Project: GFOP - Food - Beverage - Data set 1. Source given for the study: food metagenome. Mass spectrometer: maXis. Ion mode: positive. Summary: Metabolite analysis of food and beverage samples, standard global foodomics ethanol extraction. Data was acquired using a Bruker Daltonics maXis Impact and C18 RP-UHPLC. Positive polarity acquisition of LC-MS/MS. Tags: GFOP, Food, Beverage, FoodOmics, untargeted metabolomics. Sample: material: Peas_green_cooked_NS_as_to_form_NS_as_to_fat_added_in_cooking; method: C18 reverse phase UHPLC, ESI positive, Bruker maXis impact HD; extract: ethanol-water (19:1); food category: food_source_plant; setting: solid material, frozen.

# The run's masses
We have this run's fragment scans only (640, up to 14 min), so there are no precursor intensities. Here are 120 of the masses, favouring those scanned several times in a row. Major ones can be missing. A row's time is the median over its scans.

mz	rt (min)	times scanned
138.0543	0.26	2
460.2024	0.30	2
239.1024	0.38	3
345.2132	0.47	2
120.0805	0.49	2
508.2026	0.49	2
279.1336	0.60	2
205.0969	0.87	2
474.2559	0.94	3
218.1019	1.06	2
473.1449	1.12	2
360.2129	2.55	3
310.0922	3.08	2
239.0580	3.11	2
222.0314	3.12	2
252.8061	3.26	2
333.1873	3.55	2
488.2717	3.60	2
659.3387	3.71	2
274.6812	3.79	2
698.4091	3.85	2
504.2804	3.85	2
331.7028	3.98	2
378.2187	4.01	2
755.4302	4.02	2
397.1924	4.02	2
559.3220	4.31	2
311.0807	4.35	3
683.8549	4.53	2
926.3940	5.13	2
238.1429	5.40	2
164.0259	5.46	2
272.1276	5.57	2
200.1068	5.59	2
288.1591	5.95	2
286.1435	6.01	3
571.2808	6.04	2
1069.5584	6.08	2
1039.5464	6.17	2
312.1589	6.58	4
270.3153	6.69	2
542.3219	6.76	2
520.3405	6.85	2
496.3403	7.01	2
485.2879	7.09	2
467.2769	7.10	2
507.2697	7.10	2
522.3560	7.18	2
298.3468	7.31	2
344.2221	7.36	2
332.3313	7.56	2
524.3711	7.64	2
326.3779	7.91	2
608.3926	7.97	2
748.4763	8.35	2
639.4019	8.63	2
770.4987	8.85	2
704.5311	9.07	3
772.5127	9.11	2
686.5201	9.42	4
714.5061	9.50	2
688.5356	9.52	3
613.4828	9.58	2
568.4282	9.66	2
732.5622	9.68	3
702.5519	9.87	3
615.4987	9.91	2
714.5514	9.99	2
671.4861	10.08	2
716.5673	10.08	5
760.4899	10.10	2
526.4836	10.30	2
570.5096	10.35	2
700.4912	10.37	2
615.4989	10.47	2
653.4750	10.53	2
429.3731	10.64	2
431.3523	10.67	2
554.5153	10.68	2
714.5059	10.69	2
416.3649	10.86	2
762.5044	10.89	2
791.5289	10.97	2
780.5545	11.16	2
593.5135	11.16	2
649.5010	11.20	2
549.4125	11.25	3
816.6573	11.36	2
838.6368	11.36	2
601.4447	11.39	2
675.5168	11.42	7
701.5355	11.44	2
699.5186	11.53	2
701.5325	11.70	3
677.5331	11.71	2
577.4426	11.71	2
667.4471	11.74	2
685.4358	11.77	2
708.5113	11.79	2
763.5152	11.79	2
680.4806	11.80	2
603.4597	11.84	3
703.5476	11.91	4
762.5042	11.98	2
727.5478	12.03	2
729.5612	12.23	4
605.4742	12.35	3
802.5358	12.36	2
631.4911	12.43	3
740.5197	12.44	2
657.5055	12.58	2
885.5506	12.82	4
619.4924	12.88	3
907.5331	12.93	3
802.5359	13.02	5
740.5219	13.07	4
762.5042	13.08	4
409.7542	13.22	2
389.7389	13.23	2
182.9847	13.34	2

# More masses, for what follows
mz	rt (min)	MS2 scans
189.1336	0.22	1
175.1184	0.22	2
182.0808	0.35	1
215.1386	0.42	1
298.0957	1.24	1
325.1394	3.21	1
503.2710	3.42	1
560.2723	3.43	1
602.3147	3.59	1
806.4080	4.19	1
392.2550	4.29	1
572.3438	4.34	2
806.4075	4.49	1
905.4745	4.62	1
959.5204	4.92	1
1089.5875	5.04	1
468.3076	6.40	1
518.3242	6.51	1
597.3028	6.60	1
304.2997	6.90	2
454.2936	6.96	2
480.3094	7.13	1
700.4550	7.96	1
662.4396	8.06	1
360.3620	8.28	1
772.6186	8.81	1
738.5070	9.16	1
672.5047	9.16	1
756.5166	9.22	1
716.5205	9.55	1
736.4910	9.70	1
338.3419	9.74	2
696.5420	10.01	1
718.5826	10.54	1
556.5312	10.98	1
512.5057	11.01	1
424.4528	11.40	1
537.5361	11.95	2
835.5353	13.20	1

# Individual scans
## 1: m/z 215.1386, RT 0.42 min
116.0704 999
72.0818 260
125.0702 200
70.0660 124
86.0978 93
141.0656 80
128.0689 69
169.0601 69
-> [M+H]+ of Valylproline (C10H18N2O3); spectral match. CC(C)C(N)C(=O)N1CCCC1C(=O)O.
Fragment ions: m/z 116.0704 C5H10NO2+ loss of C5H9NO; m/z 125.0702 C6H9N2O+ loss of C4H10O2

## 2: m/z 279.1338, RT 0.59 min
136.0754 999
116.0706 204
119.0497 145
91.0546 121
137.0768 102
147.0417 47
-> Putatively tyrosyl-proline (C14H18N2O4, [M+H]+): NC(Cc1ccc(O)cc1)C(=O)N1CCCC1C(=O)O.
Fragment ions: m/z 91.0546 C7H7+ benzyl/tropylium; m/z 116.0706 C5H10NO2+ loss of C9H9NO2; m/z 119.0497 C8H7O+ loss of C6H12N2O3; m/z 136.0754 C8H10NO+ tyrosine immonium

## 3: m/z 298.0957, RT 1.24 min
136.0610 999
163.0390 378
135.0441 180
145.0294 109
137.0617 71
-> [M+H]+ of C11H15N5O3S; best candidate, uncertain: 5'-methylthioadenosine, CSCC1OC(n2cnc3c(N)ncnc32)C(O)C1O. Estimated probability 0.64. Likely class: 5'-deoxyribonucleosides.
Structure candidates for C11H15N5O3S [M+H]+, most likely first: 5'-methylthioadenosine, CSCC1OC(n2cnc3c(N)ncnc32)C(O)C1O: 0.64; CSC1C(O)C(CO)OC1n1cnc2c(N)ncnc21: 0.11; something else: 0.25
Fragment ions: m/z 135.0441 C8H7O2+ loss of C3H9N5OS; m/z 136.0610 C5H6N5+ loss of C6H10O3S

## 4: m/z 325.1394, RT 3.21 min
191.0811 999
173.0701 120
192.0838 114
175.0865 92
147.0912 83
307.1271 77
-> Likely Quinoxalinedione + 2Methyl +, Cc1cc2[nH]c(=O)c(=O)n(CC(O)C(O)C(O)CO)c2cc1C (C15H20N2O6, [M+H]+). Estimated probability 0.79. Likely class: Diazanaphthalenes.
Structure candidates for C15H20N2O6 [M+H]+, most likely first: Quinoxalinedione + 2Methyl +, Cc1cc2[nH]c(=O)c(=O)n(CC(O)C(O)C(O)CO)c2cc1C: 0.79; Cc1cc2[nH]c(=O)c(=O)[nH]c2c(CC(O)C(O)C(O)CO)c1C: 0.05; something else: 0.16
Fragment ions: m/z 147.0912 C9H11N2+ loss of C6H10O6; m/z 173.0701 C10H9N2O+ loss of C5H12O5; m/z 175.0865 C10H11N2O+ loss of C5H10O5; m/z 191.0811 C10H11N2O2+ loss of C5H10O4; m/z 307.1271 C15H19N2O5+ loss of H2O

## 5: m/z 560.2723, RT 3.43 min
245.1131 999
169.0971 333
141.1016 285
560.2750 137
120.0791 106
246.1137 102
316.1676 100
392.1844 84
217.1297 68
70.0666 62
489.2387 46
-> [M+H]+ of C27H37N5O8; probably CC(N)C(=O)N1CCCC1C(=O)NC(Cc1ccccc1)C(=O)N1CCCC1C(=O)NC(CCC(=O)O)C(=O)O or a near isomer. Estimated probability 0.78. Likely class: Polypeptides.
Fragment ions: m/z 141.1016 C7H13N2O+; m/z 169.0971 C8H13N2O2+; m/z 217.1297 C8H17N4O3+; m/z 245.1131 C10H17N2O5+; m/z 392.1844 C24H26NO4+ loss of C3H12N4O4; m/z 560.2750 precursor

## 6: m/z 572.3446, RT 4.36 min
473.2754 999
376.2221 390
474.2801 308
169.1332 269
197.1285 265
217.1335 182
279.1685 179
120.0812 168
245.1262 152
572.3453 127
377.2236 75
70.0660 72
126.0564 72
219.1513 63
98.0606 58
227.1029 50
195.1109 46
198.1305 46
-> [M+H]+ of C30H45N5O6; a weak lead is CC(C)CC(NC(=O)C(Cc1ccccc1)NC(=O)C1CCCN1C(=O)C1CCCN1C(=O)C(N)C(C)C)C(=O)O or something close to it. Estimated probability 0.54.
Fragment ions: m/z 98.0606 C5H8NO+; m/z 120.0812 C8H10N+; m/z 169.1332 C9H17N2O+; m/z 197.1285 C10H17N2O2+; m/z 217.1335 C13H17N2O+; m/z 227.1029 C10H15N2O4+; m/z 376.2221 C20H30N3O4+ loss of C10H16N2O2; m/z 473.2754 C25H37N4O5+ loss of C5H9NO; m/z 572.3453 precursor

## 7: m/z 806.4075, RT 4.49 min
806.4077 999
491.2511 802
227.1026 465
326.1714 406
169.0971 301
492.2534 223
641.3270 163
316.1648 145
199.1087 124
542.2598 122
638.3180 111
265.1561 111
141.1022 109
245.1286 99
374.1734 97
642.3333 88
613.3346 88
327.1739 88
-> [M+H]+ of C41H55N7O10; probably CC(N)C(=O)N1CCCC1C(=O)NC(Cc1ccccc1)C(=O)N1CCCC1C(=O)NC(CCC(=O)O)C(=O)NC(C(=O)NC(Cc1ccccc1)C(=O)O)C(C)C or a near isomer. Estimated probability 0.74. Likely class: Carboxylic acids and derivatives.
Fragment ions: m/z 141.1022 C7H13N2O+; m/z 169.0971 C8H13N2O2+; m/z 245.1286 C14H17N2O2+; m/z 265.1561 C17H19N3+•; m/z 316.1648 C17H22N3O3+; m/z 542.2598 C27H36N5O7+; m/z 806.4077 precursor

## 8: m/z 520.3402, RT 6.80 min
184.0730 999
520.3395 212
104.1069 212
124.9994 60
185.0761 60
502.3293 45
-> Lipid: LPC 18:2 (C26H50NO7P, [M+H]+).
Fragment ions: m/z 104.1069 C5H14NO+; m/z 124.9994 C2H6O4P+; m/z 184.0730 C5H15NO4P+; m/z 502.3293 C26H49NO6P+ loss of H2O; m/z 520.3395 precursor

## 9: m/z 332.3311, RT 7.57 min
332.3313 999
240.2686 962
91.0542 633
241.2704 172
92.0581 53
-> Benzyl-dimethyl-tetradecylammonium, CCCCCCCCCCCCCC[N+](C)(C)Cc1ccccc1 or a close isomer (C23H42N, [M]+). Estimated probability 0.97. Likely class: Benzene and substituted derivatives.
Fragment ions: m/z 91.0542 C7H7+; m/z 240.2686 C16H34N+ loss of C7H8; m/z 332.3313 precursor

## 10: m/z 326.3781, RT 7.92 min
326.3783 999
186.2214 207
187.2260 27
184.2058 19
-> Didecyl-dimethylammonium, CCCCCCCCCC[N+](C)(C)CCCCCCCCCC or a close isomer (C22H48N, [M]+). Estimated probability 0.96.
Fragment ions: m/z 184.2058 C12H26N+ loss of C10H22; m/z 186.2214 C12H28N+ loss of C10H20; m/z 326.3783 precursor

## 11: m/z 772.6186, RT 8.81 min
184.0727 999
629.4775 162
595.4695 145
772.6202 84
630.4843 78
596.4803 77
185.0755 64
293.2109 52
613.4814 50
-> Lipid: PC O-36:2 (C44H86NO7P, [M+H]+). Only the total of carbons and double bonds is known.
Fragment ions: m/z 184.0727 C5H15NO4P+; m/z 293.2109 C18H29O3+; m/z 595.4695 C32H68O7P+ loss of C12H19N; m/z 596.4803 C35H67NO4P+ loss of C9H20O3; m/z 630.4843 C35H69NO6P+ loss of C9H18O; m/z 772.6202 precursor

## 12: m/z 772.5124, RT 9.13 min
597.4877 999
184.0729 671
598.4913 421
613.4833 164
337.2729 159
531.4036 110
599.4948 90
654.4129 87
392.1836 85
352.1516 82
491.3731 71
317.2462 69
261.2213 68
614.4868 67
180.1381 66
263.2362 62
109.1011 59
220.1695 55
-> Probably PS 35:3, C41H74NO10P, as [M+H]+. Estimated probability 0.86.
Fragment ions: m/z 109.1011 C8H13+; m/z 180.1381 C11H18NO+; m/z 184.0729 C5H15NO4P+; m/z 220.1695 C14H22NO+; m/z 261.2213 C18H29O+; m/z 263.2362 C18H31O+; m/z 317.2462 C21H33O2+; m/z 337.2729 C21H37O3+; m/z 491.3731 C30H51O5+; m/z 531.4036 C33H55O5+; m/z 613.4833 C39H65O5+; m/z 654.4129 C35H61NO8P+ loss of C6H14O2

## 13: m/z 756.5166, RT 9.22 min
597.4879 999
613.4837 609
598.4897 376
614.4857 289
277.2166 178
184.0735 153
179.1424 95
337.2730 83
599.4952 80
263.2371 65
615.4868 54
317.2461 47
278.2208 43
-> Probably PE 36:4;O, C41H74NO9P, as [M+H]+. Estimated probability 0.75.
Fragment ions: m/z 179.1424 C12H19O+; m/z 184.0735 C5H15NO4P+; m/z 263.2371 C18H31O+; m/z 277.2166 C18H29O2+; m/z 317.2461 C21H33O2+; m/z 337.2730 C21H37O3+; m/z 597.4879 C39H65O4+; m/z 613.4837 C39H65O5+

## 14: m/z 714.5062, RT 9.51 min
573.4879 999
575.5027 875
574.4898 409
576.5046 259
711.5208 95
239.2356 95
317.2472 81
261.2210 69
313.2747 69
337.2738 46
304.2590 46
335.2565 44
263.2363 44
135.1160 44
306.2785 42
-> phosphatidylethanolamine; PE 34:3; C39H72NO8P; [M+H]+. Only the total of carbons and double bonds is known.
Fragment ions: m/z 135.1160 C10H15+; m/z 239.2356 C16H31O+; m/z 261.2210 C18H29O+; m/z 263.2363 C18H31O+; m/z 306.2785 C20H36NO+; m/z 313.2747 C19H37O3+; m/z 317.2472 C21H33O2+; m/z 335.2565 C21H35O3+; m/z 337.2738 C21H37O3+; m/z 573.4879 C37H65O4+ loss of C2H8NO4P; m/z 575.5027 C37H67O4+ loss of C2H6NO4P

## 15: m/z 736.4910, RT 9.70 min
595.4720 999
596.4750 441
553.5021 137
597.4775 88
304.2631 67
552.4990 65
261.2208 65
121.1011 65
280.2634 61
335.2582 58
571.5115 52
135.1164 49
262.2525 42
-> Level 3: PE 36:6 | C41H70NO8P | [M+H]+.
Fragment ions: m/z 121.1011 C9H13+; m/z 135.1164 C10H15+; m/z 261.2208 C18H29O+; m/z 262.2525 C18H32N+; m/z 280.2634 C18H34NO+; m/z 304.2631 C20H34NO+; m/z 335.2582 C21H35O3+; m/z 552.4990 C34H66NO4+ loss of C7H5O4P; m/z 595.4720 C39H63O4+ loss of C2H8NO4P

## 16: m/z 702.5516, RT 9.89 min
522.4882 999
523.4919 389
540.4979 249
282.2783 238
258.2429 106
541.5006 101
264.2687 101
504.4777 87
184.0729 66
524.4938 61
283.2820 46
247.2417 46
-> Tentatively the lipid HexCer 33:1;O3 (C39H75NO9, [M+H]+). Estimated probability 0.58.
Fragment ions: m/z 247.2417 C18H31+; m/z 258.2429 C15H32NO2+; m/z 264.2687 C18H34N+; m/z 282.2783 C18H36NO+; m/z 504.4777 C33H62NO2+ loss of C6H14O7; m/z 522.4882 C33H64NO3+ loss of C6H12O6; m/z 540.4979 C33H66NO4+ loss of C6H10O5

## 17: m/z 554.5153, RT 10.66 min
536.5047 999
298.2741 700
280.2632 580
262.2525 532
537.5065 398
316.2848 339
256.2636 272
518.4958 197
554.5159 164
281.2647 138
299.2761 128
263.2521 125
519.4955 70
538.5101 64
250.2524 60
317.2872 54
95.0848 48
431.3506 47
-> Tentatively the lipid Cer 34:1;O3 (C34H67NO4, [M+H]+). Estimated probability 0.62.
Fragment ions: m/z 95.0848 C7H11+; m/z 250.2524 C17H32N+; m/z 256.2636 C16H34NO+; m/z 262.2525 C18H32N+; m/z 280.2632 C18H34NO+; m/z 298.2741 C18H36NO2+; m/z 316.2848 C18H38NO3+; m/z 536.5047 C34H66NO3+ loss of H2O; m/z 554.5159 precursor

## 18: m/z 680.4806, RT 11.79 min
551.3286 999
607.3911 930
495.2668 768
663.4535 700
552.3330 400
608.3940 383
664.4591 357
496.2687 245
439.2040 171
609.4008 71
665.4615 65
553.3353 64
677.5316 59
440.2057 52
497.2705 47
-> Likely Tris(2,4-di-tert-butylphenyl)phosphate, CC(C)(C)c1ccc(OP(=O)(Oc2ccc(C(C)(C)C)cc2C(C)(C)C)Oc2ccc(C(C)(C)C)cc2C(C)(C)C)c(C(C)(C)C)c1 (C42H63O4P, [M+NH4]+). Estimated probability 0.80.
Structure candidates for C42H63O4P [M+NH4]+, most likely first: Tris(2,4-di-tert-butylphenyl)phosphate, CC(C)(C)c1ccc(OP(=O)(Oc2ccc(C(C)(C)C)cc2C(C)(C)C)Oc2ccc(C(C)(C)C)cc2C(C)(C)C)c(C(C)(C)C)c1: 0.80; something else: 0.20
Fragment ions: m/z 439.2040 C26H32O4P+; m/z 495.2668 C30H40O4P+ loss of C12H27N; m/z 551.3286 C34H48O4P+ loss of C8H19N; m/z 607.3911 C38H56O4P+ loss of C4H11N; m/z 663.4535 C42H64O4P+ loss of NH3; m/z 664.4591 C42H65O4P+•

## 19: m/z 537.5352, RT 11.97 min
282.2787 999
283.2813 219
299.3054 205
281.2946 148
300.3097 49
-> [M+H]+ of C34H68N2O2; a weak lead is N-[2-(hexadecanoylamino)ethyl]hexadecanamide, CCCCCCCCCCCCCCCC(=O)NCCNC(=O)CCCCCCCCCCCCCCC or something close to it. Estimated probability 0.68. Likely class: Fatty Acyls.
Fragment ions: m/z 281.2946 C18H37N2+; m/z 282.2787 C18H36NO+; m/z 299.3054 C18H39N2O+

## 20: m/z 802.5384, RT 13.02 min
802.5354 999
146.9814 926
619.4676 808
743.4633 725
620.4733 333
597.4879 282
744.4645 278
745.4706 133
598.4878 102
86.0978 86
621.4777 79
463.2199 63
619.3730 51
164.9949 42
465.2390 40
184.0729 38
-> [M+Na]+ of PC 36:5, C44H78NO8P. Estimated probability 0.98.
Fragment ions: m/z 146.9814 C2H5NaO4P+; m/z 463.2199 C23H37NaO6P+; m/z 597.4879 C39H65O4+; m/z 743.4633 C41H69NaO8P+ loss of C3H9N; m/z 802.5354 precursor

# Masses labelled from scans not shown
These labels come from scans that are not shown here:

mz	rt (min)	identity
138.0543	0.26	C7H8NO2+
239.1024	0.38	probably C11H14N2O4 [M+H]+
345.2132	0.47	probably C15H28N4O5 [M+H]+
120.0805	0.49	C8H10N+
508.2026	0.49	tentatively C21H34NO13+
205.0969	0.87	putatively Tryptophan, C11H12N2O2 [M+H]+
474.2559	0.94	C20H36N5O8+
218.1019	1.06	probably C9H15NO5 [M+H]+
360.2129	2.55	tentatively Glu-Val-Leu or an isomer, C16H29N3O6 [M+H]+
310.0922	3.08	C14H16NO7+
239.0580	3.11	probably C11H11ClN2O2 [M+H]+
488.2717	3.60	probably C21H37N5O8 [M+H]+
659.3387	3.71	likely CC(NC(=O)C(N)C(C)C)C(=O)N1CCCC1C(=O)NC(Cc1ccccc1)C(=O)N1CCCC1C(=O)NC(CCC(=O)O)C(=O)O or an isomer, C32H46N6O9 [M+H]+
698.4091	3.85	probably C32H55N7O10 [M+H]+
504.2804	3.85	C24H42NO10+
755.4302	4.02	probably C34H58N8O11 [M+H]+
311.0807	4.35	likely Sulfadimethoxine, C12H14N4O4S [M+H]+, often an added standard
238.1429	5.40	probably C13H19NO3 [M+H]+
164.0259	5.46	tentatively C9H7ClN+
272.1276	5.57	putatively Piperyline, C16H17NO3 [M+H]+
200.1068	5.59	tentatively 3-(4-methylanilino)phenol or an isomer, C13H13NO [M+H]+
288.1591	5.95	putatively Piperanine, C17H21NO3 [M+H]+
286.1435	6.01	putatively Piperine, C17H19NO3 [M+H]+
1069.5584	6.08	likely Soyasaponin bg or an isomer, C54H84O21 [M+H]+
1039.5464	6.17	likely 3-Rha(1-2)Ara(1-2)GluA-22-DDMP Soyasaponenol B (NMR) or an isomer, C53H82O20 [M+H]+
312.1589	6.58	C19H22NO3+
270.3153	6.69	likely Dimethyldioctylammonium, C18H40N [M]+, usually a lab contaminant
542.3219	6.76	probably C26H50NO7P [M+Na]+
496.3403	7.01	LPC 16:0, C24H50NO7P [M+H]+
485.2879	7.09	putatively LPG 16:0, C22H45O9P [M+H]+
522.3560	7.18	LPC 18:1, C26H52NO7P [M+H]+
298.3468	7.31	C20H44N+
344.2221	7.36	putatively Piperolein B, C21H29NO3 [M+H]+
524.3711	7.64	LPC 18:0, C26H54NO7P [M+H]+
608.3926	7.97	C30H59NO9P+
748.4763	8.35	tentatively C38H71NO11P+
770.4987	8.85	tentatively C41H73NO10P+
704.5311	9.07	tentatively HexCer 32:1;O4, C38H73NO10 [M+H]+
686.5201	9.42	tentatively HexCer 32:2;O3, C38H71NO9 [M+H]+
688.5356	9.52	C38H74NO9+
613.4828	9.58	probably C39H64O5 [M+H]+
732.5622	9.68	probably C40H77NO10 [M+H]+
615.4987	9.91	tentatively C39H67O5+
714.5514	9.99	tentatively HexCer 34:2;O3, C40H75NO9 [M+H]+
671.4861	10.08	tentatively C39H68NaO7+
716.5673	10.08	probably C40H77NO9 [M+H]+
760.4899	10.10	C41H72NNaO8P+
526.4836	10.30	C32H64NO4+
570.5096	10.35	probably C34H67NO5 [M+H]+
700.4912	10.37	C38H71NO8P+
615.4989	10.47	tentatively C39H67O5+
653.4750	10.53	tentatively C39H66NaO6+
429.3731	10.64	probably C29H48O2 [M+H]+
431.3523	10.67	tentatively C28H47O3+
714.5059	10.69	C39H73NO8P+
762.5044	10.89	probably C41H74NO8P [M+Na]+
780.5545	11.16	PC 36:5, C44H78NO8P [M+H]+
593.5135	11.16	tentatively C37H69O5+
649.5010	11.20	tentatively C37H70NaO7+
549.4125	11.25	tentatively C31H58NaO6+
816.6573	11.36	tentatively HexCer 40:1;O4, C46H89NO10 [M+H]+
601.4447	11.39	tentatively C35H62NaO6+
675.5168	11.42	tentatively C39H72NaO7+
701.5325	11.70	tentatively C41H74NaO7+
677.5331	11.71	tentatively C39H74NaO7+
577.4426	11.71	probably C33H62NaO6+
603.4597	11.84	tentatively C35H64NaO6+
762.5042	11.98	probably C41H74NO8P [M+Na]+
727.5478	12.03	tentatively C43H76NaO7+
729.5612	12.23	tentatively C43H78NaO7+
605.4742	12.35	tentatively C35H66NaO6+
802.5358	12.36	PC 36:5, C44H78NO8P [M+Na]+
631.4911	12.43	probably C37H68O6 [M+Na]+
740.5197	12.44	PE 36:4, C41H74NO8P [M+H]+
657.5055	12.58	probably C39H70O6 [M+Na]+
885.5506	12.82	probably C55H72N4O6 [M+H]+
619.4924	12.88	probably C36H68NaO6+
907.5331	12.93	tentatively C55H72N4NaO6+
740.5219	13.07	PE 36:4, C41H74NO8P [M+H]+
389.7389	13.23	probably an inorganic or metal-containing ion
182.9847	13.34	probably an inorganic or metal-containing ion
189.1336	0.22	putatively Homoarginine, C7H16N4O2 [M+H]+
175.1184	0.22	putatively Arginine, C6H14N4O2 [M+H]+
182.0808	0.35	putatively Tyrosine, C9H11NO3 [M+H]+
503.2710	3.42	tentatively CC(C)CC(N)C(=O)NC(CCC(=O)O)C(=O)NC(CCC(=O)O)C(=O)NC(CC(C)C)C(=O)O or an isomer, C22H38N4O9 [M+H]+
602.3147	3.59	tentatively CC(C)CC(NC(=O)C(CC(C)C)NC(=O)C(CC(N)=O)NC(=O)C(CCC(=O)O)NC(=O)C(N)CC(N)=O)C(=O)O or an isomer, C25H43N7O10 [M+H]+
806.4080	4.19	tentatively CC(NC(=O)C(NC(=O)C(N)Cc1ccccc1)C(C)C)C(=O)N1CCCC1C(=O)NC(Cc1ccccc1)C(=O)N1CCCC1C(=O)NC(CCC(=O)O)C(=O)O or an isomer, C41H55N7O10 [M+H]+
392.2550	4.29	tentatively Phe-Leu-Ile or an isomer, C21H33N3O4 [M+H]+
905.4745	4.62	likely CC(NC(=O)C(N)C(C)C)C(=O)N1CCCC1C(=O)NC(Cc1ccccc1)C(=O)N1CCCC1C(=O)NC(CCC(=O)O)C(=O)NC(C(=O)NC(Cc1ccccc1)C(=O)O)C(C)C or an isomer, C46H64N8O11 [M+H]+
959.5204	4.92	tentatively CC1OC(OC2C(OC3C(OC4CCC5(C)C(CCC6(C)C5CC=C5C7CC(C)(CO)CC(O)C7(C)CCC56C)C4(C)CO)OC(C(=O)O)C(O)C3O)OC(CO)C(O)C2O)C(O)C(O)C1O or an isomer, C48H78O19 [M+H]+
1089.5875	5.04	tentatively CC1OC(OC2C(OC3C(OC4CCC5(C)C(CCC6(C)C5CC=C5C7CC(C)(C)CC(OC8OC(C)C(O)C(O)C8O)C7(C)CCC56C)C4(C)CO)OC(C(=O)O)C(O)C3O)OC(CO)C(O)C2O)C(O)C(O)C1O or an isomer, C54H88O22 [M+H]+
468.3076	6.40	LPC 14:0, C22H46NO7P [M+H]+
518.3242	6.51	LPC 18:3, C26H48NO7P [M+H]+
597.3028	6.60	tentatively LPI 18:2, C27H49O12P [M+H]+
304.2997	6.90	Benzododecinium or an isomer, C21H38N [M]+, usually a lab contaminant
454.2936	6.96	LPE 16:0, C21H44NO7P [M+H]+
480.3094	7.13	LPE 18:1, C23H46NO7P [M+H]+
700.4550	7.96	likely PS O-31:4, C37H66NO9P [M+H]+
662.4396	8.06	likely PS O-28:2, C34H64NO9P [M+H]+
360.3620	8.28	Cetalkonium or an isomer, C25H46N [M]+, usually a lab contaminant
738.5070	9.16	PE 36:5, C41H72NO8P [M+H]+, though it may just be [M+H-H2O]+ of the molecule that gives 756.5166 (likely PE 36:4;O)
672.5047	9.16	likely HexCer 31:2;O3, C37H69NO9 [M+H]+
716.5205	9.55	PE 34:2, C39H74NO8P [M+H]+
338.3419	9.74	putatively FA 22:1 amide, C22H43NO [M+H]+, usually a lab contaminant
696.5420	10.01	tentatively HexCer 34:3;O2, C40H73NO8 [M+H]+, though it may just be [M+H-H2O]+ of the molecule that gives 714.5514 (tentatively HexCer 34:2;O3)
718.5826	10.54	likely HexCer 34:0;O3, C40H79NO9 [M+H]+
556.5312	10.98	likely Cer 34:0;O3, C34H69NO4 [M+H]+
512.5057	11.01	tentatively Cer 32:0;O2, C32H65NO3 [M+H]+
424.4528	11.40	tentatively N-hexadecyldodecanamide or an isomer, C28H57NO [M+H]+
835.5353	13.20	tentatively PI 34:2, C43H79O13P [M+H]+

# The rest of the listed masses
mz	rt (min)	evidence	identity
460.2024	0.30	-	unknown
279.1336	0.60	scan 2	putatively tyrosyl-proline, C14H18N2O4 [M+H]+
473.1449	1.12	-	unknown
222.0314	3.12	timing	probably [M+H-NH3]+ of the molecule that gives 239.0580 (C11H11ClN2O2)
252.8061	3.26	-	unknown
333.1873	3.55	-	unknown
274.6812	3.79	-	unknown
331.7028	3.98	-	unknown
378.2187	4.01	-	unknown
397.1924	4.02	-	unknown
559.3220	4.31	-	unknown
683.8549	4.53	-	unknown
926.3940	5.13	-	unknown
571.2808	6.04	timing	probably [2M+H]+ of the molecule that gives 286.1435 (putatively Piperine)
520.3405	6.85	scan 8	LPC 18:2, C26H50NO7P [M+H]+
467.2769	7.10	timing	probably [M+H-H2O]+ of the molecule that gives 485.2879 (putatively LPG 16:0)
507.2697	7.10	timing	probably [M+Na]+ of the molecule that gives 485.2879 (putatively LPG 16:0)
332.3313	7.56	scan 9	Benzyl-dimethyl-tetradecylammonium or an isomer, C23H42N [M]+, usually a lab contaminant
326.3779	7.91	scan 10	Didecyl-dimethylammonium or an isomer, C22H48N [M]+, usually a lab contaminant
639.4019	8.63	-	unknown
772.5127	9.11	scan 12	likely PS 35:3, C41H74NO10P [M+H]+
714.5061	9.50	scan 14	PE 34:3, C39H72NO8P [M+H]+
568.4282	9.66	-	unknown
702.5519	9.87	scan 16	tentatively HexCer 33:1;O3, C39H75NO9 [M+H]+
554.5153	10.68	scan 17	tentatively Cer 34:1;O3, C34H67NO4 [M+H]+
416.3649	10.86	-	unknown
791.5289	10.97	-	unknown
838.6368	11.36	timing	probably [M+Na]+ of the molecule that gives 816.6573 (tentatively HexCer 40:1;O4)
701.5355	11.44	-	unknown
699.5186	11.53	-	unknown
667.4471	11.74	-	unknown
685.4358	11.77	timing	probably [M+Na]+ of the molecule that gives 680.4806 (likely Tris(2,4-di-tert-butylphenyl)phosphate), usually a lab contaminant
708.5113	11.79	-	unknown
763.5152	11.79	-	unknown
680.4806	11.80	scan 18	likely Tris(2,4-di-tert-butylphenyl)phosphate, C42H63O4P [M+NH4]+, usually a lab contaminant
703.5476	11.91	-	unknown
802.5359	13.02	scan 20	PC 36:5, C44H78NO8P [M+Na]+
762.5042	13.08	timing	probably [M+Na]+ of the molecule that gives 740.5219 (PE 36:4)
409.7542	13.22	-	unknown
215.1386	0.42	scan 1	putatively Valylproline, C10H18N2O3 [M+H]+
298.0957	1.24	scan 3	tentatively 5'-methylthioadenosine, C11H15N5O3S [M+H]+
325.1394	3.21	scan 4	likely Quinoxalinedione + 2Methyl +, C15H20N2O6 [M+H]+
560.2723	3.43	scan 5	likely CC(N)C(=O)N1CCCC1C(=O)NC(Cc1ccccc1)C(=O)N1CCCC1C(=O)NC(CCC(=O)O)C(=O)O or an isomer, C27H37N5O8 [M+H]+
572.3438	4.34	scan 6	tentatively CC(C)CC(NC(=O)C(Cc1ccccc1)NC(=O)C1CCCN1C(=O)C1CCCN1C(=O)C(N)C(C)C)C(=O)O or an isomer, C30H45N5O6 [M+H]+
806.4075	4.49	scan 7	likely CC(N)C(=O)N1CCCC1C(=O)NC(Cc1ccccc1)C(=O)N1CCCC1C(=O)NC(CCC(=O)O)C(=O)NC(C(=O)NC(Cc1ccccc1)C(=O)O)C(C)C or an isomer, C41H55N7O10 [M+H]+
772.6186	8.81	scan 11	PC O-36:2, C44H86NO7P [M+H]+
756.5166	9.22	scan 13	likely PE 36:4;O, C41H74NO9P [M+H]+
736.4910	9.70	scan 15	PE 36:6, C41H70NO8P [M+H]+
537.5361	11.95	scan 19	tentatively N-[2-(hexadecanoylamino)ethyl]hexadecanamide or an isomer, C34H68N2O2 [M+H]+, usually a lab contaminant

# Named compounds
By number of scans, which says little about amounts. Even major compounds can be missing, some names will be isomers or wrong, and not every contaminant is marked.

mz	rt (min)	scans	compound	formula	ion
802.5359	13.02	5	PC 36:5	C44H78NO8P	[M+Na]+
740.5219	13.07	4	PE 36:4	C41H74NO8P	[M+H]+
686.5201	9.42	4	tentatively HexCer 32:2;O3	C38H71NO9	[M+H]+
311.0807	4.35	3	likely Sulfadimethoxine, often an added standard	C12H14N4O4S	[M+H]+
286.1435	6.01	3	putatively Piperine	C17H19NO3	[M+H]+
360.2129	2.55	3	tentatively Glu-Val-Leu or an isomer	C16H29N3O6	[M+H]+
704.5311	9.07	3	tentatively HexCer 32:1;O4	C38H73NO10	[M+H]+
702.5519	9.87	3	tentatively HexCer 33:1;O3	C39H75NO9	[M+H]+
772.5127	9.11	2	likely PS 35:3	C41H74NO10P	[M+H]+
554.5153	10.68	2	tentatively Cer 34:1;O3	C34H67NO4	[M+H]+
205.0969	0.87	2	putatively Tryptophan	C11H12N2O2	[M+H]+
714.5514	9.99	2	tentatively HexCer 34:2;O3	C40H75NO9	[M+H]+
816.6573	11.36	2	tentatively HexCer 40:1;O4	C46H89NO10	[M+H]+
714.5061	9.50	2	PE 34:3	C39H72NO8P	[M+H]+
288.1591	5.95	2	putatively Piperanine	C17H21NO3	[M+H]+
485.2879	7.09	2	putatively LPG 16:0	C22H45O9P	[M+H]+
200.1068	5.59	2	tentatively 3-(4-methylanilino)phenol or an isomer	C13H13NO	[M+H]+
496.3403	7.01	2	LPC 16:0	C24H50NO7P	[M+H]+
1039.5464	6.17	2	likely 3-Rha(1-2)Ara(1-2)GluA-22-DDMP Soyasaponenol B (NMR) or an isomer	C53H82O20	[M+H]+
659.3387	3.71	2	likely CC(NC(=O)C(N)C(C)C)C(=O)N1CCCC1C(=O)NC(Cc1ccccc1)C(=O)N1CCCC1C(=O)NC(CCC(=O)O)C(=O)O or an isomer	C32H46N6O9	[M+H]+
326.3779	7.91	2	Didecyl-dimethylammonium or an isomer, usually a lab contaminant	C22H48N	[M]+
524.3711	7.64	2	LPC 18:0	C26H54NO7P	[M+H]+
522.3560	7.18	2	LPC 18:1	C26H52NO7P	[M+H]+
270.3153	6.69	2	likely Dimethyldioctylammonium, usually a lab contaminant	C18H40N	[M]+
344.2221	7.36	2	putatively Piperolein B	C21H29NO3	[M+H]+
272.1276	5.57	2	putatively Piperyline	C16H17NO3	[M+H]+
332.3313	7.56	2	Benzyl-dimethyl-tetradecylammonium or an isomer, usually a lab contaminant	C23H42N	[M]+
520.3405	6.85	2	LPC 18:2	C26H50NO7P	[M+H]+
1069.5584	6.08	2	likely Soyasaponin bg or an isomer	C54H84O21	[M+H]+
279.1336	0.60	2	putatively tyrosyl-proline	C14H18N2O4	[M+H]+
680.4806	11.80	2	likely Tris(2,4-di-tert-butylphenyl)phosphate, usually a lab contaminant	C42H63O4P	[M+NH4]+
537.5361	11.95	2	tentatively N-[2-(hexadecanoylamino)ethyl]hexadecanamide or an isomer, usually a lab contaminant	C34H68N2O2	[M+H]+
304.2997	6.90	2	Benzododecinium or an isomer, usually a lab contaminant	C21H38N	[M]+
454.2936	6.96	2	LPE 16:0	C21H44NO7P	[M+H]+
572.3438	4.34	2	tentatively CC(C)CC(NC(=O)C(Cc1ccccc1)NC(=O)C1CCCN1C(=O)C1CCCN1C(=O)C(N)C(C)C)C(=O)O or an isomer	C30H45N5O6	[M+H]+
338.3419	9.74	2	putatively FA 22:1 amide, usually a lab contaminant	C22H43NO	[M+H]+
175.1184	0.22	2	putatively Arginine	C6H14N4O2	[M+H]+
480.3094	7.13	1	LPE 18:1	C23H46NO7P	[M+H]+
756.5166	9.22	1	likely PE 36:4;O	C41H74NO9P	[M+H]+
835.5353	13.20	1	tentatively PI 34:2	C43H79O13P	[M+H]+
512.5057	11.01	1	tentatively Cer 32:0;O2	C32H65NO3	[M+H]+
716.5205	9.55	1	PE 34:2	C39H74NO8P	[M+H]+
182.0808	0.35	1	putatively Tyrosine	C9H11NO3	[M+H]+
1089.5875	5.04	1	tentatively CC1OC(OC2C(OC3C(OC4CCC5(C)C(CCC6(C)C5CC=C5C7CC(C)(C)CC(OC8OC(C)C(O)C(O)C8O)C7(C)CCC56C)C4(C)CO)OC(C(=O)O)C(O)C3O)OC(CO)C(O)C2O)C(O)C(O)C1O or an isomer	C54H88O22	[M+H]+
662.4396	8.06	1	likely PS O-28:2	C34H64NO9P	[M+H]+
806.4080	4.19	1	tentatively CC(NC(=O)C(NC(=O)C(N)Cc1ccccc1)C(C)C)C(=O)N1CCCC1C(=O)NC(Cc1ccccc1)C(=O)N1CCCC1C(=O)NC(CCC(=O)O)C(=O)O or an isomer	C41H55N7O10	[M+H]+
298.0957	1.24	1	tentatively 5'-methylthioadenosine	C11H15N5O3S	[M+H]+
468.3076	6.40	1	LPC 14:0	C22H46NO7P	[M+H]+
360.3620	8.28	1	Cetalkonium or an isomer, usually a lab contaminant	C25H46N	[M]+
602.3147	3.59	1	tentatively CC(C)CC(NC(=O)C(CC(C)C)NC(=O)C(CC(N)=O)NC(=O)C(CCC(=O)O)NC(=O)C(N)CC(N)=O)C(=O)O or an isomer	C25H43N7O10	[M+H]+
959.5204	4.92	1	tentatively CC1OC(OC2C(OC3C(OC4CCC5(C)C(CCC6(C)C5CC=C5C7CC(C)(CO)CC(O)C7(C)CCC56C)C4(C)CO)OC(C(=O)O)C(O)C3O)OC(CO)C(O)C2O)C(O)C(O)C1O or an isomer	C48H78O19	[M+H]+
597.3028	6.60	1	tentatively LPI 18:2	C27H49O12P	[M+H]+
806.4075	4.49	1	likely CC(N)C(=O)N1CCCC1C(=O)NC(Cc1ccccc1)C(=O)N1CCCC1C(=O)NC(CCC(=O)O)C(=O)NC(C(=O)NC(Cc1ccccc1)C(=O)O)C(C)C or an isomer	C41H55N7O10	[M+H]+
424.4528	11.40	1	tentatively N-hexadecyldodecanamide or an isomer	C28H57NO	[M+H]+
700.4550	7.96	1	likely PS O-31:4	C37H66NO9P	[M+H]+
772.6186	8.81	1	PC O-36:2	C44H86NO7P	[M+H]+
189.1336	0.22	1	putatively Homoarginine	C7H16N4O2	[M+H]+
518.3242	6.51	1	LPC 18:3	C26H48NO7P	[M+H]+
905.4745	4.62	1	likely CC(NC(=O)C(N)C(C)C)C(=O)N1CCCC1C(=O)NC(Cc1ccccc1)C(=O)N1CCCC1C(=O)NC(CCC(=O)O)C(=O)NC(C(=O)NC(Cc1ccccc1)C(=O)O)C(C)C or an isomer	C46H64N8O11	[M+H]+
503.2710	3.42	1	tentatively CC(C)CC(N)C(=O)NC(CCC(=O)O)C(=O)NC(CCC(=O)O)C(=O)NC(CC(C)C)C(=O)O or an isomer	C22H38N4O9	[M+H]+
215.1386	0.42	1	putatively Valylproline	C10H18N2O3	[M+H]+
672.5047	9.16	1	likely HexCer 31:2;O3	C37H69NO9	[M+H]+
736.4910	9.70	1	PE 36:6	C41H70NO8P	[M+H]+
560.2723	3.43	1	likely CC(N)C(=O)N1CCCC1C(=O)NC(Cc1ccccc1)C(=O)N1CCCC1C(=O)NC(CCC(=O)O)C(=O)O or an isomer	C27H37N5O8	[M+H]+
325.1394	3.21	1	likely Quinoxalinedione + 2Methyl +	C15H20N2O6	[M+H]+
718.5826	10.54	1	likely HexCer 34:0;O3	C40H79NO9	[M+H]+
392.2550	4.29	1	tentatively Phe-Leu-Ile or an isomer	C21H33N3O4	[M+H]+
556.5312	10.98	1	likely Cer 34:0;O3	C34H69NO4	[M+H]+